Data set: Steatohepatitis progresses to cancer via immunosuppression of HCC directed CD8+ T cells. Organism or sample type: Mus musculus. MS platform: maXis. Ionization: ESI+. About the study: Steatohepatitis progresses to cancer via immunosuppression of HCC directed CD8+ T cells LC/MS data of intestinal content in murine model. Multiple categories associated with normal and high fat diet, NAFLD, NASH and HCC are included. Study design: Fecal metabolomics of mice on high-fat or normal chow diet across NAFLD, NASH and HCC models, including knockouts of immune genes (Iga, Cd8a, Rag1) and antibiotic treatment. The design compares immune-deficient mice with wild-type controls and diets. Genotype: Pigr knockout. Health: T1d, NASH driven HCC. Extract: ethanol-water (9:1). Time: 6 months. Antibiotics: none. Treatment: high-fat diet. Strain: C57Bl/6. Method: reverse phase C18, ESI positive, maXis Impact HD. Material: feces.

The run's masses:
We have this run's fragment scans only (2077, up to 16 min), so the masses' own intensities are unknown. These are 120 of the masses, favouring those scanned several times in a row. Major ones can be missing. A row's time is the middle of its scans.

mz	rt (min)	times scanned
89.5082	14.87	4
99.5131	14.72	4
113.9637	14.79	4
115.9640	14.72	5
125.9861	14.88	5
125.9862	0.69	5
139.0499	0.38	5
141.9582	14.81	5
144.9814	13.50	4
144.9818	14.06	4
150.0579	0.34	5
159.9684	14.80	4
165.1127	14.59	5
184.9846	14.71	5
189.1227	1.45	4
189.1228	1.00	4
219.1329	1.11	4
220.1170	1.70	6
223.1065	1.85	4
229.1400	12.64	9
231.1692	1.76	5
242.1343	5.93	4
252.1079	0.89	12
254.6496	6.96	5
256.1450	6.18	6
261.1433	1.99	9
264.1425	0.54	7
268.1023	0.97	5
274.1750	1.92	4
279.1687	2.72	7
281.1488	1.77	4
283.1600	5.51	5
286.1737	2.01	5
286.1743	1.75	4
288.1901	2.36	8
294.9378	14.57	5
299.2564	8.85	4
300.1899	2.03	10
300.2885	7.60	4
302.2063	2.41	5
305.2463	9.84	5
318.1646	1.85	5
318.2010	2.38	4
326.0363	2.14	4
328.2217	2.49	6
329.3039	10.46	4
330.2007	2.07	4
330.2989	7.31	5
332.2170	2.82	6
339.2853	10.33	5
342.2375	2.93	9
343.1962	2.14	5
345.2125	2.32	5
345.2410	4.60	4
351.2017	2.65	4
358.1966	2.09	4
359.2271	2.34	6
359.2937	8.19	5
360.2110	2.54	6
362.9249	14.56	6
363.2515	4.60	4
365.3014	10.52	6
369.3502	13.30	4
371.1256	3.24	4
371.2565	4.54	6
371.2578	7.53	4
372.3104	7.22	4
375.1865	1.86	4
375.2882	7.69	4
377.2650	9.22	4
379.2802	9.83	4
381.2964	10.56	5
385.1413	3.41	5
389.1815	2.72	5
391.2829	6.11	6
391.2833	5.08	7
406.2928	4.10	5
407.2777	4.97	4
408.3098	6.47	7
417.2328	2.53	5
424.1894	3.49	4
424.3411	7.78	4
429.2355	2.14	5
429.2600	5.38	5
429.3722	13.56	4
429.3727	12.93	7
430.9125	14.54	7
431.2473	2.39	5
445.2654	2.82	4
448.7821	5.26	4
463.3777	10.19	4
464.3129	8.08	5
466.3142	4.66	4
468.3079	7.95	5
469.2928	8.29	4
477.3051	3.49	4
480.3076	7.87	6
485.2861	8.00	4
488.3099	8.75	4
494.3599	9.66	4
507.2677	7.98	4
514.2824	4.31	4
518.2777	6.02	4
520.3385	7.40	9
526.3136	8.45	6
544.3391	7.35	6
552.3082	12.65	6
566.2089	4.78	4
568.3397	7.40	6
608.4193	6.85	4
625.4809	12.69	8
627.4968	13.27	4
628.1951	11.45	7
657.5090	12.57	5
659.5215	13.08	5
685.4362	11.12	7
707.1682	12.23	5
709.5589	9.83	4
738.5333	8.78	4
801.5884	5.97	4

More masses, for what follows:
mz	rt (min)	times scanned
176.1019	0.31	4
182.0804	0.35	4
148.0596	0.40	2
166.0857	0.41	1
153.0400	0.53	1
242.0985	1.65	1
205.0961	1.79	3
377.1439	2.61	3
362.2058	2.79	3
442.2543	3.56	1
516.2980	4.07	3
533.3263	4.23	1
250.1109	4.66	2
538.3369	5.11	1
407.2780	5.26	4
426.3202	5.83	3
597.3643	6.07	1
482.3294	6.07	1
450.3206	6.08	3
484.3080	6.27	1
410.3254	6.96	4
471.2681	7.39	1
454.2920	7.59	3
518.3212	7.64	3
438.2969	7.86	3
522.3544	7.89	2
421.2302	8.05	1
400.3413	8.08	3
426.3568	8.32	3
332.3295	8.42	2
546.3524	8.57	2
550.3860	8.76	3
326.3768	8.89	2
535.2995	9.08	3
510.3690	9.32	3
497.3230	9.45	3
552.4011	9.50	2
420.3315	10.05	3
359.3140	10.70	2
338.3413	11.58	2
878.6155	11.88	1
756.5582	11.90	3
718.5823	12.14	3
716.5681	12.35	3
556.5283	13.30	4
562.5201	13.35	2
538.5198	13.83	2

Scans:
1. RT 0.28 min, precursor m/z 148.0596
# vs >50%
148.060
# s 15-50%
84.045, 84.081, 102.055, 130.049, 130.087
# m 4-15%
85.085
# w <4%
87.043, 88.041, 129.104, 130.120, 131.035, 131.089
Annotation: Best structure, with high confidence: glutamic acid, NC(CCC(=O)O)C(=O)O (C5H9NO4, [M+H]+).
Chance of each structure for C5H9NO4 [M+H]+:
  0.91 glutamic acid, NC(CCC(=O)O)C(=O)O
  0.09 not listed
Annotated peaks:
  84.045: C4H6NO+ loss of CH2O2 + H2O
  87.043: C4H7O2+ loss of CH3NO2
  102.055: C4H8NO2+ loss of CH2O2
  130.049: C5H8NO3+ loss of H2O
  148.060: C5H10NO4+ precursor

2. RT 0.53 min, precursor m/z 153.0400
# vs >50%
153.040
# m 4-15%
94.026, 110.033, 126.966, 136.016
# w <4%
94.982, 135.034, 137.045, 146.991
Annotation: [M+H]+ of C5H4N4O2; best candidate, uncertain: Oxypurinol, O=c1nc2[nH][nH]cc-2c(=O)[nH]1.

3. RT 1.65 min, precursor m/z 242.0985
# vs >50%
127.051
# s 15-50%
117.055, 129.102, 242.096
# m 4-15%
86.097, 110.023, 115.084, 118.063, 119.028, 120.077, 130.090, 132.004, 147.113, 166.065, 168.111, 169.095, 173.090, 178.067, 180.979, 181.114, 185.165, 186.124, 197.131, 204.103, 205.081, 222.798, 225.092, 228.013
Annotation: [M+Na]+ of C9H17NO5; best candidate, uncertain: pantothenic acid, CC(C)(CO)C(O)C(=O)NCCC(=O)O. This ion alone may not settle the call.
Annotated peaks:
  86.097: C5H12N+ loss of C4H5NaO5
  110.023: C5H4NO2+
  117.055: C5H9O3+ loss of C4H8NNaO2
  118.063: C6H9NNa+ loss of C3H8O5
  120.077: C6H11NNa+ loss of C3H6O5

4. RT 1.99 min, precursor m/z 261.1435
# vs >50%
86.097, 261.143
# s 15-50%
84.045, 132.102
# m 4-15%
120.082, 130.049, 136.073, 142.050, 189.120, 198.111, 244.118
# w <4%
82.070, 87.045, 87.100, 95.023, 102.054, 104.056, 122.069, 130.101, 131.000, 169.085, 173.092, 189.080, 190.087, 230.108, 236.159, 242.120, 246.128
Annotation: Tentative: gamma-Glutamylleucine (C11H20N2O5, [M+H]+), C(C(C)C)C(NC(=O)CCC(N)C(=O)O)C(=O)O, or a close isomer. Class: Organic acids and derivatives / Carboxylic acids and derivatives.
Annotated peaks:
  84.045: C4H6NO+ loss of C7H15NO4
  86.097: C5H12N+ loss of C6H9NO5
  102.054: C4H8NO2+ loss of C7H13NO3
  130.049: C5H8NO3+ loss of C6H13NO2
  132.102: C6H14NO2+ loss of C5H7NO3
  142.050: C6H8NO3+ loss of C5H13NO2
  169.085: C9H13O3+ loss of C2H8N2O2
  198.111: C10H16NO3+ loss of CH5NO2
  244.118: C11H18NO5+ loss of NH3
  261.143: C11H21N2O5+ precursor

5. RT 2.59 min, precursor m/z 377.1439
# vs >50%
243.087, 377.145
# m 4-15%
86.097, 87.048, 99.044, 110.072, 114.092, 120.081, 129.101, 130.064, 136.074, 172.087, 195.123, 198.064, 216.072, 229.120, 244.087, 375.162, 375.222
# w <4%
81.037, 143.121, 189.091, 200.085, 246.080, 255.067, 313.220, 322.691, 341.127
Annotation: [M+H]+ of C17H20N4O6; best candidate, uncertain: Riboflavin, Cc1cc2nc3c(=O)[nH]c(=O)nc-3n(CC(O)C(O)C(O)CO)c2cc1C. Class: Pteridines and derivatives.
Chance of each structure for C17H20N4O6 [M+H]+:
  0.61 Riboflavin, Cc1cc2nc3c(=O)[nH]c(=O)nc-3n(CC(O)C(O)C(O)CO)c2cc1C
  0.11 Cc1cc2nc3[nH]c(=O)n(CC(O)C(O)C(O)CO)c(=O)c3nc2cc1C
  0.09 Cc1cc2nc(-c3nnco3)c(=O)n(CC(O)C(O)C(O)CO)c2cc1C
  0.04 Cc1cccc2c1nc1c(=O)n(C)c(=O)nc-1n2CC(O)C(O)C(O)CO
  0.03 Cc1ccc2c(nc3c(=O)[nH]c(=O)nc-3n2CC(O)C(O)C(O)CO)c1C
  0.12 not listed
Annotated peaks:
  86.097: C5H12N+
  99.044: C5H7O2+
  110.072: C5H8N3+
  114.092: C6H12NO+
  120.081: C8H10N+
  129.101: C6H13N2O+
  130.064: C9H8N+
  172.087: C10H10N3+
  189.091: C12H13O2+ loss of C5H8N4O4
  198.064: C11H8N3O+ loss of C6H13NO5
  377.145: C17H21N4O6+ precursor

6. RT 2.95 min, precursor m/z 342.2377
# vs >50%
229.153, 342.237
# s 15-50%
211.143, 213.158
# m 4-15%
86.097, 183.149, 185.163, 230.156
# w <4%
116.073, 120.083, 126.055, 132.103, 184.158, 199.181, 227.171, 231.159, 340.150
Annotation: Tentative: diprotin A (C17H31N3O4, [M+H]+), CCC(C)C(N)C(=O)N1CCCC1C(=O)NC(C(=O)O)C(C)CC, or a close isomer.
Annotated peaks:
  86.097: C5H12N+
  126.055: C6H8NO2+
  132.103: C6H14NO2+
  183.149: C10H19N2O+ loss of C7H13NO3
  211.143: C11H19N2O2+ loss of C6H13NO2
  229.153: C11H21N2O3+ loss of C6H11NO
  342.237: C17H32N3O4+ precursor

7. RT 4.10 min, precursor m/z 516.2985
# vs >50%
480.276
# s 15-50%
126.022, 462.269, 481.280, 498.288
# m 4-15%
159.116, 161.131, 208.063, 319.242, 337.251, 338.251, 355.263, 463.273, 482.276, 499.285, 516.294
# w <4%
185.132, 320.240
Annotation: [M+H]+ of C26H45NO7S. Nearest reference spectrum taurohyocholic acid, CC(CCC(=O)NCCS(=O)(=O)O)C1CCC2C3C(O)C(O)C4CC(O)CCC4(C)C3CCC12C; the fit is partial, so an isomer is as likely.
Annotated peaks:
  126.022: C2H8NO3S+
  337.251: C24H33O+
  462.269: C26H40NO4S+ loss of 3 H2O
  480.276: C26H42NO5S+ loss of 2 H2O
  498.288: C26H44NO6S+ loss of H2O
  516.294: C26H46NO7S+ precursor

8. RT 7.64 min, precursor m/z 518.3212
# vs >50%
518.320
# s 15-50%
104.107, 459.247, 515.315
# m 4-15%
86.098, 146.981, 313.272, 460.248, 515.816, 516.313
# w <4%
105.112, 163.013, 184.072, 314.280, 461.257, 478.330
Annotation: A weak lead: LPC 16:0, C24H50NO7P, [M+Na]+.
Annotated peaks:
  104.107: C5H14NO+
  146.981: C2H5NaO4P+
  313.272: C19H37O3+
  459.247: C21H41NaO7P+ loss of C3H9N
  478.330: C24H49NO6P+ loss of HNaO

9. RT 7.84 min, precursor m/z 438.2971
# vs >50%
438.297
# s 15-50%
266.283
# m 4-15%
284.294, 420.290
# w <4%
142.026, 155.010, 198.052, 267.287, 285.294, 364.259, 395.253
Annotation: C21H44NO6P, [M+H]+: LPE O-16:1 or an isomer (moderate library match).
Annotated peaks:
  142.026: C2H9NO4P+
  155.010: C3H8O5P+
  198.052: C5H13NO5P+
  266.283: C18H36N+ loss of C3H9O6P
  284.294: C18H38NO+ loss of C3H7O5P
  364.259: C18H39NO4P+ loss of C3H6O2
  420.290: C21H43NO5P+ loss of H2O
  438.297: C21H45NO6P+ precursor

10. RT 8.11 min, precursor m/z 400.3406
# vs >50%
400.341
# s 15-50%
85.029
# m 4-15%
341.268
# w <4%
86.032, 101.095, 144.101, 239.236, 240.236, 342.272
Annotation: Fragments are those of a acylcarnitine. Mass fits CAR 16:0, C23H45NO4, as [M+H]+. Branching and the place of the chain on the backbone are not determined.
Annotated peaks:
  85.029: C4H5O2+
  144.101: C7H14NO2+
  239.236: C16H31O+ loss of C7H15NO3
  341.268: C20H37O4+ loss of C3H9N
  400.341: C23H46NO4+ precursor

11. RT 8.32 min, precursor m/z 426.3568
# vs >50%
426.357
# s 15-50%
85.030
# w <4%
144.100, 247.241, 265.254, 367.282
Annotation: CAR 18:1, C25H47NO4, [M+H]+; acylcarnitine by its class-specific fragments.
Annotated peaks:
  144.100: C7H14NO2+
  367.282: C22H39O4+ loss of C3H9N
  426.357: C25H48NO4+ precursor

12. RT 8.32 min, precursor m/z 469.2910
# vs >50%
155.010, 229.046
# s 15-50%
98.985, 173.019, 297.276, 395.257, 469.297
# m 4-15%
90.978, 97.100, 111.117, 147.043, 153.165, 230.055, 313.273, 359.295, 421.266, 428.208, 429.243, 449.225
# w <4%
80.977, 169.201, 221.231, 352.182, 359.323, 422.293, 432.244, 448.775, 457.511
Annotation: Probably LPG O-16:1, C22H45O8P, as [M+H]+.
Annotated peaks:
  97.100: C7H13+
  98.985: H4O4P+
  111.117: C8H15+
  147.043: C9H7O2+
  153.165: C11H21+
  155.010: C3H8O5P+
  173.019: C3H10O6P+
  229.046: C6H14O7P+
  297.276: C19H37O2+ loss of C3H9O6P
  313.273: C19H37O3+ loss of C3H9O5P
  395.257: C19H40O6P+ loss of C3H6O2

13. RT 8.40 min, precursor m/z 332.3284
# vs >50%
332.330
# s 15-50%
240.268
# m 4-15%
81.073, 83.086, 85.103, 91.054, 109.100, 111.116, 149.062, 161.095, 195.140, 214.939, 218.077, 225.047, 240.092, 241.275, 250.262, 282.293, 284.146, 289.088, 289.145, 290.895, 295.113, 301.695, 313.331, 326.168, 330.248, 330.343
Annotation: [M]+ of C23H42N; probably Benzyl-dimethyl-tetradecylammonium, CCCCCCCCCCCCCC[N+](C)(C)Cc1ccccc1 or a near isomer.

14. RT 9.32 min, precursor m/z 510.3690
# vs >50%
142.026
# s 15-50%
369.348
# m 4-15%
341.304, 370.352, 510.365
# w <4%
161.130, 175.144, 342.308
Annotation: [M+H]+ of C29H52NO4P; probably CC(C)CCCC(C)C1CCC2C3CC=C4CC(OP(=O)(O)OCCN)CCC4(C)C3CCC12C or a near isomer. Class: Steroids and steroid derivatives.
Chance of each structure for C29H52NO4P [M+H]+:
  0.35 CC(C)CCCC(C)C1CCC2C3CC=C4CC(OP(=O)(O)OCCN)CCC4(C)C3CCC12C
  0.65 not listed
Annotated peaks:
  142.026: C2H9NO4P+
  369.348: C27H45+ loss of C2H8NO4P
  510.365: C29H53NO4P+ precursor

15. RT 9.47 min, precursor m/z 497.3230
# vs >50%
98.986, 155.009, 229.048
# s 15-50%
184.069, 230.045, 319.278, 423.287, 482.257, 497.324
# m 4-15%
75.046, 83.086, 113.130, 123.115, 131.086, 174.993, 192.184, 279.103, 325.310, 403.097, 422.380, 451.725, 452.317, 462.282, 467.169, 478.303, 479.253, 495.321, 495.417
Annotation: A weak lead: LPG O-18:1, C24H49O8P, [M+H]+.

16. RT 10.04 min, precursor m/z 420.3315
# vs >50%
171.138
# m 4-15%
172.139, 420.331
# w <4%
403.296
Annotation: [M+NH4]+ of C22H42O6; best candidate, uncertain: Triethylene glycol bis(2-ethylhexanoate), CCCCC(CC)C(=O)OCCOCCOCCOC(=O)C(CC)CCCC. This scan alone may not settle the call.
Chance of each structure for C22H42O6 [M+NH4]+:
  0.55 Triethylene glycol bis(2-ethylhexanoate), CCCCC(CC)C(=O)OCCOCCOCCOC(=O)C(CC)CCCC
  0.45 not listed
Annotated peaks:
  171.138: C10H19O2+
  420.331: C22H46NO6+ precursor

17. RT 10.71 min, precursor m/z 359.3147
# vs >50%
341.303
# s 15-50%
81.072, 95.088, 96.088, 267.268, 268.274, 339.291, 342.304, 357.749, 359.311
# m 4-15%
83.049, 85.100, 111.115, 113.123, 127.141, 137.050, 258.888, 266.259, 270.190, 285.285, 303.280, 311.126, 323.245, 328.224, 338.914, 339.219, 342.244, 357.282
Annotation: Probably MG 18:0, C21H42O4, as [M+H]+.
Annotated peaks:
  83.049: C5H7O+
  85.100: C6H13+
  111.115: C8H15+
  267.268: C18H35O+ loss of C3H8O3
  341.303: C21H41O3+ loss of H2O
  359.311: C21H43O4+ precursor

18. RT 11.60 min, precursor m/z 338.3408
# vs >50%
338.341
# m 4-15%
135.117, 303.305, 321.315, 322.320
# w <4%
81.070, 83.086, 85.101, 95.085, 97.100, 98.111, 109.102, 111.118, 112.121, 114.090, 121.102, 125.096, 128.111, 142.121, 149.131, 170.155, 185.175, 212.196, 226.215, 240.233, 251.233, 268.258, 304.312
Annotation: C22H43NO, [M+H]+: FA 22:1 amide or an isomer (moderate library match). Class: fatty acid amide.
Annotated peaks:
  81.070: C6H9+
  83.086: C6H11+
  85.101: C6H13+
  95.085: C7H11+
  97.100: C7H13+
  109.102: C8H13+
  114.090: C6H12NO+
  121.102: C9H13+
  125.096: C8H13O+
  135.117: C10H15+
  142.121: C8H16NO+ loss of C14H28
  149.131: C11H17+
  226.215: C14H28NO+ loss of C8H16
  240.233: C15H30NO+ loss of C7H14
  303.305: C22H39+ loss of H2O + NH3
  321.315: C22H41O+ loss of NH3
  338.341: C22H44NO+ precursor

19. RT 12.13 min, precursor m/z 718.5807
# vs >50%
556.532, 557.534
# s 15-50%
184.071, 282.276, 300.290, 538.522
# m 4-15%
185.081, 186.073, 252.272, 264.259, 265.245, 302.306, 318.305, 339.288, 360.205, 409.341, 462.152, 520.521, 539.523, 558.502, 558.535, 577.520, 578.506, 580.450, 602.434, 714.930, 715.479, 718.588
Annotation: [M+H]+ of HexCer 34:0;O3, C40H79NO9.
Annotated peaks:
  185.081: C9H13O4+
  282.276: C18H36NO+
  300.290: C18H38NO2+
  302.306: C18H40NO2+
  339.288: C21H39O3+
  538.522: C34H68NO3+ loss of C6H12O6
  556.532: C34H70NO4+ loss of C6H10O5
  577.520: C37H69O4+
  718.588: C40H80NO9+ precursor

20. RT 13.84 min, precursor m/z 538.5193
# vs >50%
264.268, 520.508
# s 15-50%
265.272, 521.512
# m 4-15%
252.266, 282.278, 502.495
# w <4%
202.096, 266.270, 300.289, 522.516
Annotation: Lipid: Cer 18:1;O2/16:0 (C34H67NO3, [M+H]+).
Annotated peaks:
  252.266: C17H34N+
  264.268: C18H34N+
  282.278: C18H36NO+
  502.495: C34H64NO+ loss of 2 H2O
  520.508: C34H66NO2+ loss of H2O

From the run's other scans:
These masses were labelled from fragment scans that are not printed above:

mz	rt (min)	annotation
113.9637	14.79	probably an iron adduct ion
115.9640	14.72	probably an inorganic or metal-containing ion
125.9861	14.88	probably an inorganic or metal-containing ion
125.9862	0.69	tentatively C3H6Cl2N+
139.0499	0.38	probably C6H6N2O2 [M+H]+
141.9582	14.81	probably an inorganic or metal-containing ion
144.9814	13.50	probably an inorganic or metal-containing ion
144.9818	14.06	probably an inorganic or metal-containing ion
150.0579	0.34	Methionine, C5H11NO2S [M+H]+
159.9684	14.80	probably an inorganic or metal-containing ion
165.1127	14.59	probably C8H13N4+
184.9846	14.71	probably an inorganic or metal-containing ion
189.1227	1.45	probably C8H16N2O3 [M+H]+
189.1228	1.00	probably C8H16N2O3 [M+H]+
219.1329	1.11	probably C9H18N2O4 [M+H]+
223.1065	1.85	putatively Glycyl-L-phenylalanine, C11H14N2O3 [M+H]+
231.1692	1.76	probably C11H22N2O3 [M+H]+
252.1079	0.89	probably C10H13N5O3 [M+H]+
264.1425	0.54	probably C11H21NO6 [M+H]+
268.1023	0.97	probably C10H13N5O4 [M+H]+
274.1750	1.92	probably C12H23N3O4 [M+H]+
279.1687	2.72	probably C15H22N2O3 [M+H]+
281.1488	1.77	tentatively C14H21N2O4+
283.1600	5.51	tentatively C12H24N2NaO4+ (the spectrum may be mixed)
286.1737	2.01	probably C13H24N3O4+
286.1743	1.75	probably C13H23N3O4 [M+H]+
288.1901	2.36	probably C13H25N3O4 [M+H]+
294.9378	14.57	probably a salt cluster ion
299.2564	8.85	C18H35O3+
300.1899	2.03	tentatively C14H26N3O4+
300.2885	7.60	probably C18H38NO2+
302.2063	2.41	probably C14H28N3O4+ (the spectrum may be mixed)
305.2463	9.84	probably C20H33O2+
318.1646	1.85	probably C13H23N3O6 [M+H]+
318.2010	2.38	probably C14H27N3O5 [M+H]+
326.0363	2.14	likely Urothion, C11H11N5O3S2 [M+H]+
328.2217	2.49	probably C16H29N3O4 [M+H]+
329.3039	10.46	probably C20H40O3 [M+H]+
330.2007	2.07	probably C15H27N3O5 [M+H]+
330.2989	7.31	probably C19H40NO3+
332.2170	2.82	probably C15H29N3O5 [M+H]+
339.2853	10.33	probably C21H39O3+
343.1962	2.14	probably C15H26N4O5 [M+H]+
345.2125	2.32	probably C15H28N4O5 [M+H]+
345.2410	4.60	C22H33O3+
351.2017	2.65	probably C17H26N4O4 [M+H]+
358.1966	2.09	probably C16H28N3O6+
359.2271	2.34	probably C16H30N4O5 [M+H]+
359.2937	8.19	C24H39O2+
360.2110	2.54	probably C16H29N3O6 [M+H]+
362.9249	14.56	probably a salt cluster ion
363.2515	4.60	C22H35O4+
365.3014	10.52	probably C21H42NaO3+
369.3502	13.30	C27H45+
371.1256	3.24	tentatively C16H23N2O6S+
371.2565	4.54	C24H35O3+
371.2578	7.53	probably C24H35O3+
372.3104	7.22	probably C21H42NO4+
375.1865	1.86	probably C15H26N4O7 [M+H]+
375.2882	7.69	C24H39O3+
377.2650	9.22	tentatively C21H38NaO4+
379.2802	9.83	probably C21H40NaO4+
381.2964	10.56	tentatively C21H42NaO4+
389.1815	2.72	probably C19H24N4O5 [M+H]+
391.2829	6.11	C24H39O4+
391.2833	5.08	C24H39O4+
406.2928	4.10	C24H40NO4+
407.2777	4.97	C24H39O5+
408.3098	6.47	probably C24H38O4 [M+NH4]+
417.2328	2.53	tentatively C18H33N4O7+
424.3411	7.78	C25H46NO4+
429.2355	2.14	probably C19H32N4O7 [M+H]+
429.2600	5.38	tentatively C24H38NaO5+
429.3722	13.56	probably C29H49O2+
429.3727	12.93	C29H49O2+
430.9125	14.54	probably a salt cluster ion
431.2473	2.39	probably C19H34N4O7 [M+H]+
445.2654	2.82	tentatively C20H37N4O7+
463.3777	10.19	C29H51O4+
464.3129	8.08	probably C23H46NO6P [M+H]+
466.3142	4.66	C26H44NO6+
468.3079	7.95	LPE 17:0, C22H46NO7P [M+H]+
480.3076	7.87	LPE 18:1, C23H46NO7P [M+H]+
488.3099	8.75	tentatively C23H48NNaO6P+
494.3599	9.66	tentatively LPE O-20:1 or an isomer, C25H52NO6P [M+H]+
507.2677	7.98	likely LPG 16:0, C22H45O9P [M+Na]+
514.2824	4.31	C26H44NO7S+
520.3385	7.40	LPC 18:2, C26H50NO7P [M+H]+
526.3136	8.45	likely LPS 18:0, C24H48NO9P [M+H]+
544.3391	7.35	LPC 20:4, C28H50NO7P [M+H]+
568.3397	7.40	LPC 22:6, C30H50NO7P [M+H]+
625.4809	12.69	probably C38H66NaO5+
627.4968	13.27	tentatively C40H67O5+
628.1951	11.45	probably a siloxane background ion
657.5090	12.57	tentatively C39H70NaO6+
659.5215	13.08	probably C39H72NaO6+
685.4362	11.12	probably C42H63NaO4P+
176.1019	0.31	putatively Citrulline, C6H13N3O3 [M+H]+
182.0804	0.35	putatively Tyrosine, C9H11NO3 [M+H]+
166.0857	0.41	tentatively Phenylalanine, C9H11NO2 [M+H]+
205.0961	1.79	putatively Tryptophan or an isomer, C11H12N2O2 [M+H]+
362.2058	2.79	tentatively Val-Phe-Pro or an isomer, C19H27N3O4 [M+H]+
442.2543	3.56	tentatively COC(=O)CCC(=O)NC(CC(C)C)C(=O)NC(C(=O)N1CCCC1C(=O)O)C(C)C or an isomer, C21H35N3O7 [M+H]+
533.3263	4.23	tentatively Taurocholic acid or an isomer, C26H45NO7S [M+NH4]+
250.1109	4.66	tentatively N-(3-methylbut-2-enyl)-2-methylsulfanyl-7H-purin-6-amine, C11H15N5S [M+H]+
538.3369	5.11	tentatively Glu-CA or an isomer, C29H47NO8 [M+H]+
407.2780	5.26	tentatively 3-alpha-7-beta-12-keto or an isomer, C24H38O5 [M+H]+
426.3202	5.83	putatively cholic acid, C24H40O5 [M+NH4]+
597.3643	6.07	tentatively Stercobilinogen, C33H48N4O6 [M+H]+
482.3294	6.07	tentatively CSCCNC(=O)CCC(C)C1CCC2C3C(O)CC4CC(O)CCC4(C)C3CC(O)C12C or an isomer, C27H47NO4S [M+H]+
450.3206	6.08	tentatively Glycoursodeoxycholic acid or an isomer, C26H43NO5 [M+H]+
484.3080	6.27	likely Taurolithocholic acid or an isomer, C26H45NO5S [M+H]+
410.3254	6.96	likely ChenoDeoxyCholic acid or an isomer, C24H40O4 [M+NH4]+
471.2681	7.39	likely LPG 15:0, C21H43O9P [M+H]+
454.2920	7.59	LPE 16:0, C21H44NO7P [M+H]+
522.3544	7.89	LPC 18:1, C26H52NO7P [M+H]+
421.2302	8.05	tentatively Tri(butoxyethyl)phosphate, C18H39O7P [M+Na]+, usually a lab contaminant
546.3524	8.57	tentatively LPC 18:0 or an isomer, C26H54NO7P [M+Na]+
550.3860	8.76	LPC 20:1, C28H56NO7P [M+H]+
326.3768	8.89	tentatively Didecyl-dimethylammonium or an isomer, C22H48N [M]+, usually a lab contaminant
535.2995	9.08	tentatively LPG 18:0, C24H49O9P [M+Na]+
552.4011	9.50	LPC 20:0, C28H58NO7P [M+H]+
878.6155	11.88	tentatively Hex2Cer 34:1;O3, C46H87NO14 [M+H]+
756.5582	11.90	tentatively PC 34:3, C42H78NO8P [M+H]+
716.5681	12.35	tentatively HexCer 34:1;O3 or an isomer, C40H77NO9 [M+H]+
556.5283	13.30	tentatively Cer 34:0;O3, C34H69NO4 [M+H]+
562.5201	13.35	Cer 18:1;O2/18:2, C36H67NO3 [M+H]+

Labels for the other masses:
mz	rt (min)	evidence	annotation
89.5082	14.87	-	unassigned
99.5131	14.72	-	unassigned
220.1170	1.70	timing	probably [M+H]+ of the molecule that gives 242.0985 (tentatively pantothenic acid)
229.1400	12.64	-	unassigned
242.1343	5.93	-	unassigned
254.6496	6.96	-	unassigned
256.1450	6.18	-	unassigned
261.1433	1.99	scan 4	tentatively gamma-Glutamylleucine or an isomer, C11H20N2O5 [M+H]+
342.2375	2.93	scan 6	tentatively diprotin A or an isomer, C17H31N3O4 [M+H]+
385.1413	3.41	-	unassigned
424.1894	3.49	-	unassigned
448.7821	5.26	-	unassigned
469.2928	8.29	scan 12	likely LPG O-16:1, C22H45O8P [M+H]+
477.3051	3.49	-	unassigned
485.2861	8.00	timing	probably [M+H]+ of the molecule that gives 507.2677 (likely LPG 16:0)
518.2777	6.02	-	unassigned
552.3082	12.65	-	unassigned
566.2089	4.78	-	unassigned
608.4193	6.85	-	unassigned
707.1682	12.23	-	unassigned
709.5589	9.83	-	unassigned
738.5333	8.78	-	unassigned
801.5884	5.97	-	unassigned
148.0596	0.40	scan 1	glutamic acid, C5H9NO4 [M+H]+
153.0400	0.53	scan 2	tentatively Oxypurinol, C5H4N4O2 [M+H]+
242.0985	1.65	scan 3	tentatively pantothenic acid, C9H17NO5 [M+Na]+
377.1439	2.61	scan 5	tentatively Riboflavin, C17H20N4O6 [M+H]+
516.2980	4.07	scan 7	tentatively taurohyocholic acid or an isomer, C26H45NO7S [M+H]+
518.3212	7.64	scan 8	tentatively LPC 16:0, C24H50NO7P [M+Na]+
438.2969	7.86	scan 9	tentatively LPE O-16:1 or an isomer, C21H44NO6P [M+H]+
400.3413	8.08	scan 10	CAR 16:0, C23H45NO4 [M+H]+
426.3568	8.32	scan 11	CAR 18:1, C25H47NO4 [M+H]+
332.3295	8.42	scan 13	likely Benzyl-dimethyl-tetradecylammonium or an isomer, C23H42N [M]+, usually a lab contaminant
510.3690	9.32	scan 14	likely CC(C)CCCC(C)C1CCC2C3CC=C4CC(OP(=O)(O)OCCN)CCC4(C)C3CCC12C or an isomer, C29H52NO4P [M+H]+
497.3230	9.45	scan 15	tentatively LPG O-18:1, C24H49O8P [M+H]+
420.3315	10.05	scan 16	tentatively Triethylene glycol bis(2-ethylhexanoate), C22H42O6 [M+NH4]+, usually a lab contaminant
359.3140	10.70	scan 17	likely MG 18:0, C21H42O4 [M+H]+
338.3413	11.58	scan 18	tentatively FA 22:1 amide or an isomer, C22H43NO [M+H]+, usually a lab contaminant
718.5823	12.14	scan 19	HexCer 34:0;O3, C40H79NO9 [M+H]+
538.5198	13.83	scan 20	Cer 18:1;O2/16:0, C34H67NO3 [M+H]+

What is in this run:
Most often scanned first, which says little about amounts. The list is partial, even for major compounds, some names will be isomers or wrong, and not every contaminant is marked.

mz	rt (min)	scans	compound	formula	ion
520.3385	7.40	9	LPC 18:2	C26H50NO7P	[M+H]+
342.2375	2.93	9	tentatively diprotin A or an isomer	C17H31N3O4	[M+H]+
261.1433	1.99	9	tentatively gamma-Glutamylleucine or an isomer	C11H20N2O5	[M+H]+
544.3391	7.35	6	LPC 20:4	C28H50NO7P	[M+H]+
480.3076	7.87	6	LPE 18:1	C23H46NO7P	[M+H]+
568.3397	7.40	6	LPC 22:6	C30H50NO7P	[M+H]+
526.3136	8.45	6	likely LPS 18:0	C24H48NO9P	[M+H]+
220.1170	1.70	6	tentatively pantothenic acid	C9H17NO5	probably [M+H]+
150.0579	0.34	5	Methionine	C5H11NO2S	[M+H]+
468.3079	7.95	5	LPE 17:0	C22H46NO7P	[M+H]+
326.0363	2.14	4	likely Urothion	C11H11N5O3S2	[M+H]+
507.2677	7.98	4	likely LPG 16:0	C22H45O9P	[M+Na]+
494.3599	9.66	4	tentatively LPE O-20:1 or an isomer	C25H52NO6P	[M+H]+
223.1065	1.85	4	putatively Glycyl-L-phenylalanine	C11H14N2O3	[M+H]+
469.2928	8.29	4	likely LPG O-16:1	C22H45O8P	[M+H]+
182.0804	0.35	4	putatively Tyrosine	C9H11NO3	[M+H]+
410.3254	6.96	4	likely ChenoDeoxyCholic acid or an isomer	C24H40O4	[M+NH4]+
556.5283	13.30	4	tentatively Cer 34:0;O3	C34H69NO4	[M+H]+
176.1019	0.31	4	putatively Citrulline	C6H13N3O3	[M+H]+
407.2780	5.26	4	tentatively 3-alpha-7-beta-12-keto or an isomer	C24H38O5	[M+H]+
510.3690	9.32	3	likely CC(C)CCCC(C)C1CCC2C3CC=C4CC(OP(=O)(O)OCCN)CCC4(C)C3CCC12C or an isomer	C29H52NO4P	[M+H]+
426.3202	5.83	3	putatively cholic acid	C24H40O5	[M+NH4]+
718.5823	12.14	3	HexCer 34:0;O3	C40H79NO9	[M+H]+
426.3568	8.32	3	CAR 18:1	C25H47NO4	[M+H]+
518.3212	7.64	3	tentatively LPC 16:0	C24H50NO7P	[M+Na]+
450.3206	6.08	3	tentatively Glycoursodeoxycholic acid or an isomer	C26H43NO5	[M+H]+
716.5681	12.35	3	tentatively HexCer 34:1;O3 or an isomer	C40H77NO9	[M+H]+
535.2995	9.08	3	tentatively LPG 18:0	C24H49O9P	[M+Na]+
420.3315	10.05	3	tentatively Triethylene glycol bis(2-ethylhexanoate), usually a lab contaminant	C22H42O6	[M+NH4]+
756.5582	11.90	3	tentatively PC 34:3	C42H78NO8P	[M+H]+
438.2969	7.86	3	tentatively LPE O-16:1 or an isomer	C21H44NO6P	[M+H]+
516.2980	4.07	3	tentatively taurohyocholic acid or an isomer	C26H45NO7S	[M+H]+
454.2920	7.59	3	LPE 16:0	C21H44NO7P	[M+H]+
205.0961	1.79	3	putatively Tryptophan or an isomer	C11H12N2O2	[M+H]+
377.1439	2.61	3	tentatively Riboflavin	C17H20N4O6	[M+H]+
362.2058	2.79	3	tentatively Val-Phe-Pro or an isomer	C19H27N3O4	[M+H]+
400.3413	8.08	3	CAR 16:0	C23H45NO4	[M+H]+
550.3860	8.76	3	LPC 20:1	C28H56NO7P	[M+H]+
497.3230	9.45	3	tentatively LPG O-18:1	C24H49O8P	[M+H]+
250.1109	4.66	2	tentatively N-(3-methylbut-2-enyl)-2-methylsulfanyl-7H-purin-6-amine	C11H15N5S	[M+H]+
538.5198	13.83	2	Cer 18:1;O2/16:0	C34H67NO3	[M+H]+
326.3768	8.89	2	tentatively Didecyl-dimethylammonium or an isomer, usually a lab contaminant	C22H48N	[M]+
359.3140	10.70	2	likely MG 18:0	C21H42O4	[M+H]+
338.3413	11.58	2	tentatively FA 22:1 amide or an isomer, usually a lab contaminant	C22H43NO	[M+H]+
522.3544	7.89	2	LPC 18:1	C26H52NO7P	[M+H]+
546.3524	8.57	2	tentatively LPC 18:0 or an isomer	C26H54NO7P	[M+Na]+
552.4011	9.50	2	LPC 20:0	C28H58NO7P	[M+H]+
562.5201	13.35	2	Cer 18:1;O2/18:2	C36H67NO3	[M+H]+
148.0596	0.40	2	glutamic acid	C5H9NO4	[M+H]+
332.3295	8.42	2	likely Benzyl-dimethyl-tetradecylammonium or an isomer, usually a lab contaminant	C23H42N	[M]+
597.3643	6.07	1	tentatively Stercobilinogen	C33H48N4O6	[M+H]+
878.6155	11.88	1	tentatively Hex2Cer 34:1;O3	C46H87NO14	[M+H]+
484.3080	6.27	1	likely Taurolithocholic acid or an isomer	C26H45NO5S	[M+H]+
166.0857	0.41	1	tentatively Phenylalanine	C9H11NO2	[M+H]+
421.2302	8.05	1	tentatively Tri(butoxyethyl)phosphate, usually a lab contaminant	C18H39O7P	[M+Na]+
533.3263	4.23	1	tentatively Taurocholic acid or an isomer	C26H45NO7S	[M+NH4]+
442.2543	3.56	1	tentatively COC(=O)CCC(=O)NC(CC(C)C)C(=O)NC(C(=O)N1CCCC1C(=O)O)C(C)C or an isomer	C21H35N3O7	[M+H]+
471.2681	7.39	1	likely LPG 15:0	C21H43O9P	[M+H]+
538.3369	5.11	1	tentatively Glu-CA or an isomer	C29H47NO8	[M+H]+
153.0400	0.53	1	tentatively Oxypurinol	C5H4N4O2	[M+H]+
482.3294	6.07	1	tentatively CSCCNC(=O)CCC(C)C1CCC2C3C(O)CC4CC(O)CCC4(C)C3CC(O)C12C or an isomer	C27H47NO4S	[M+H]+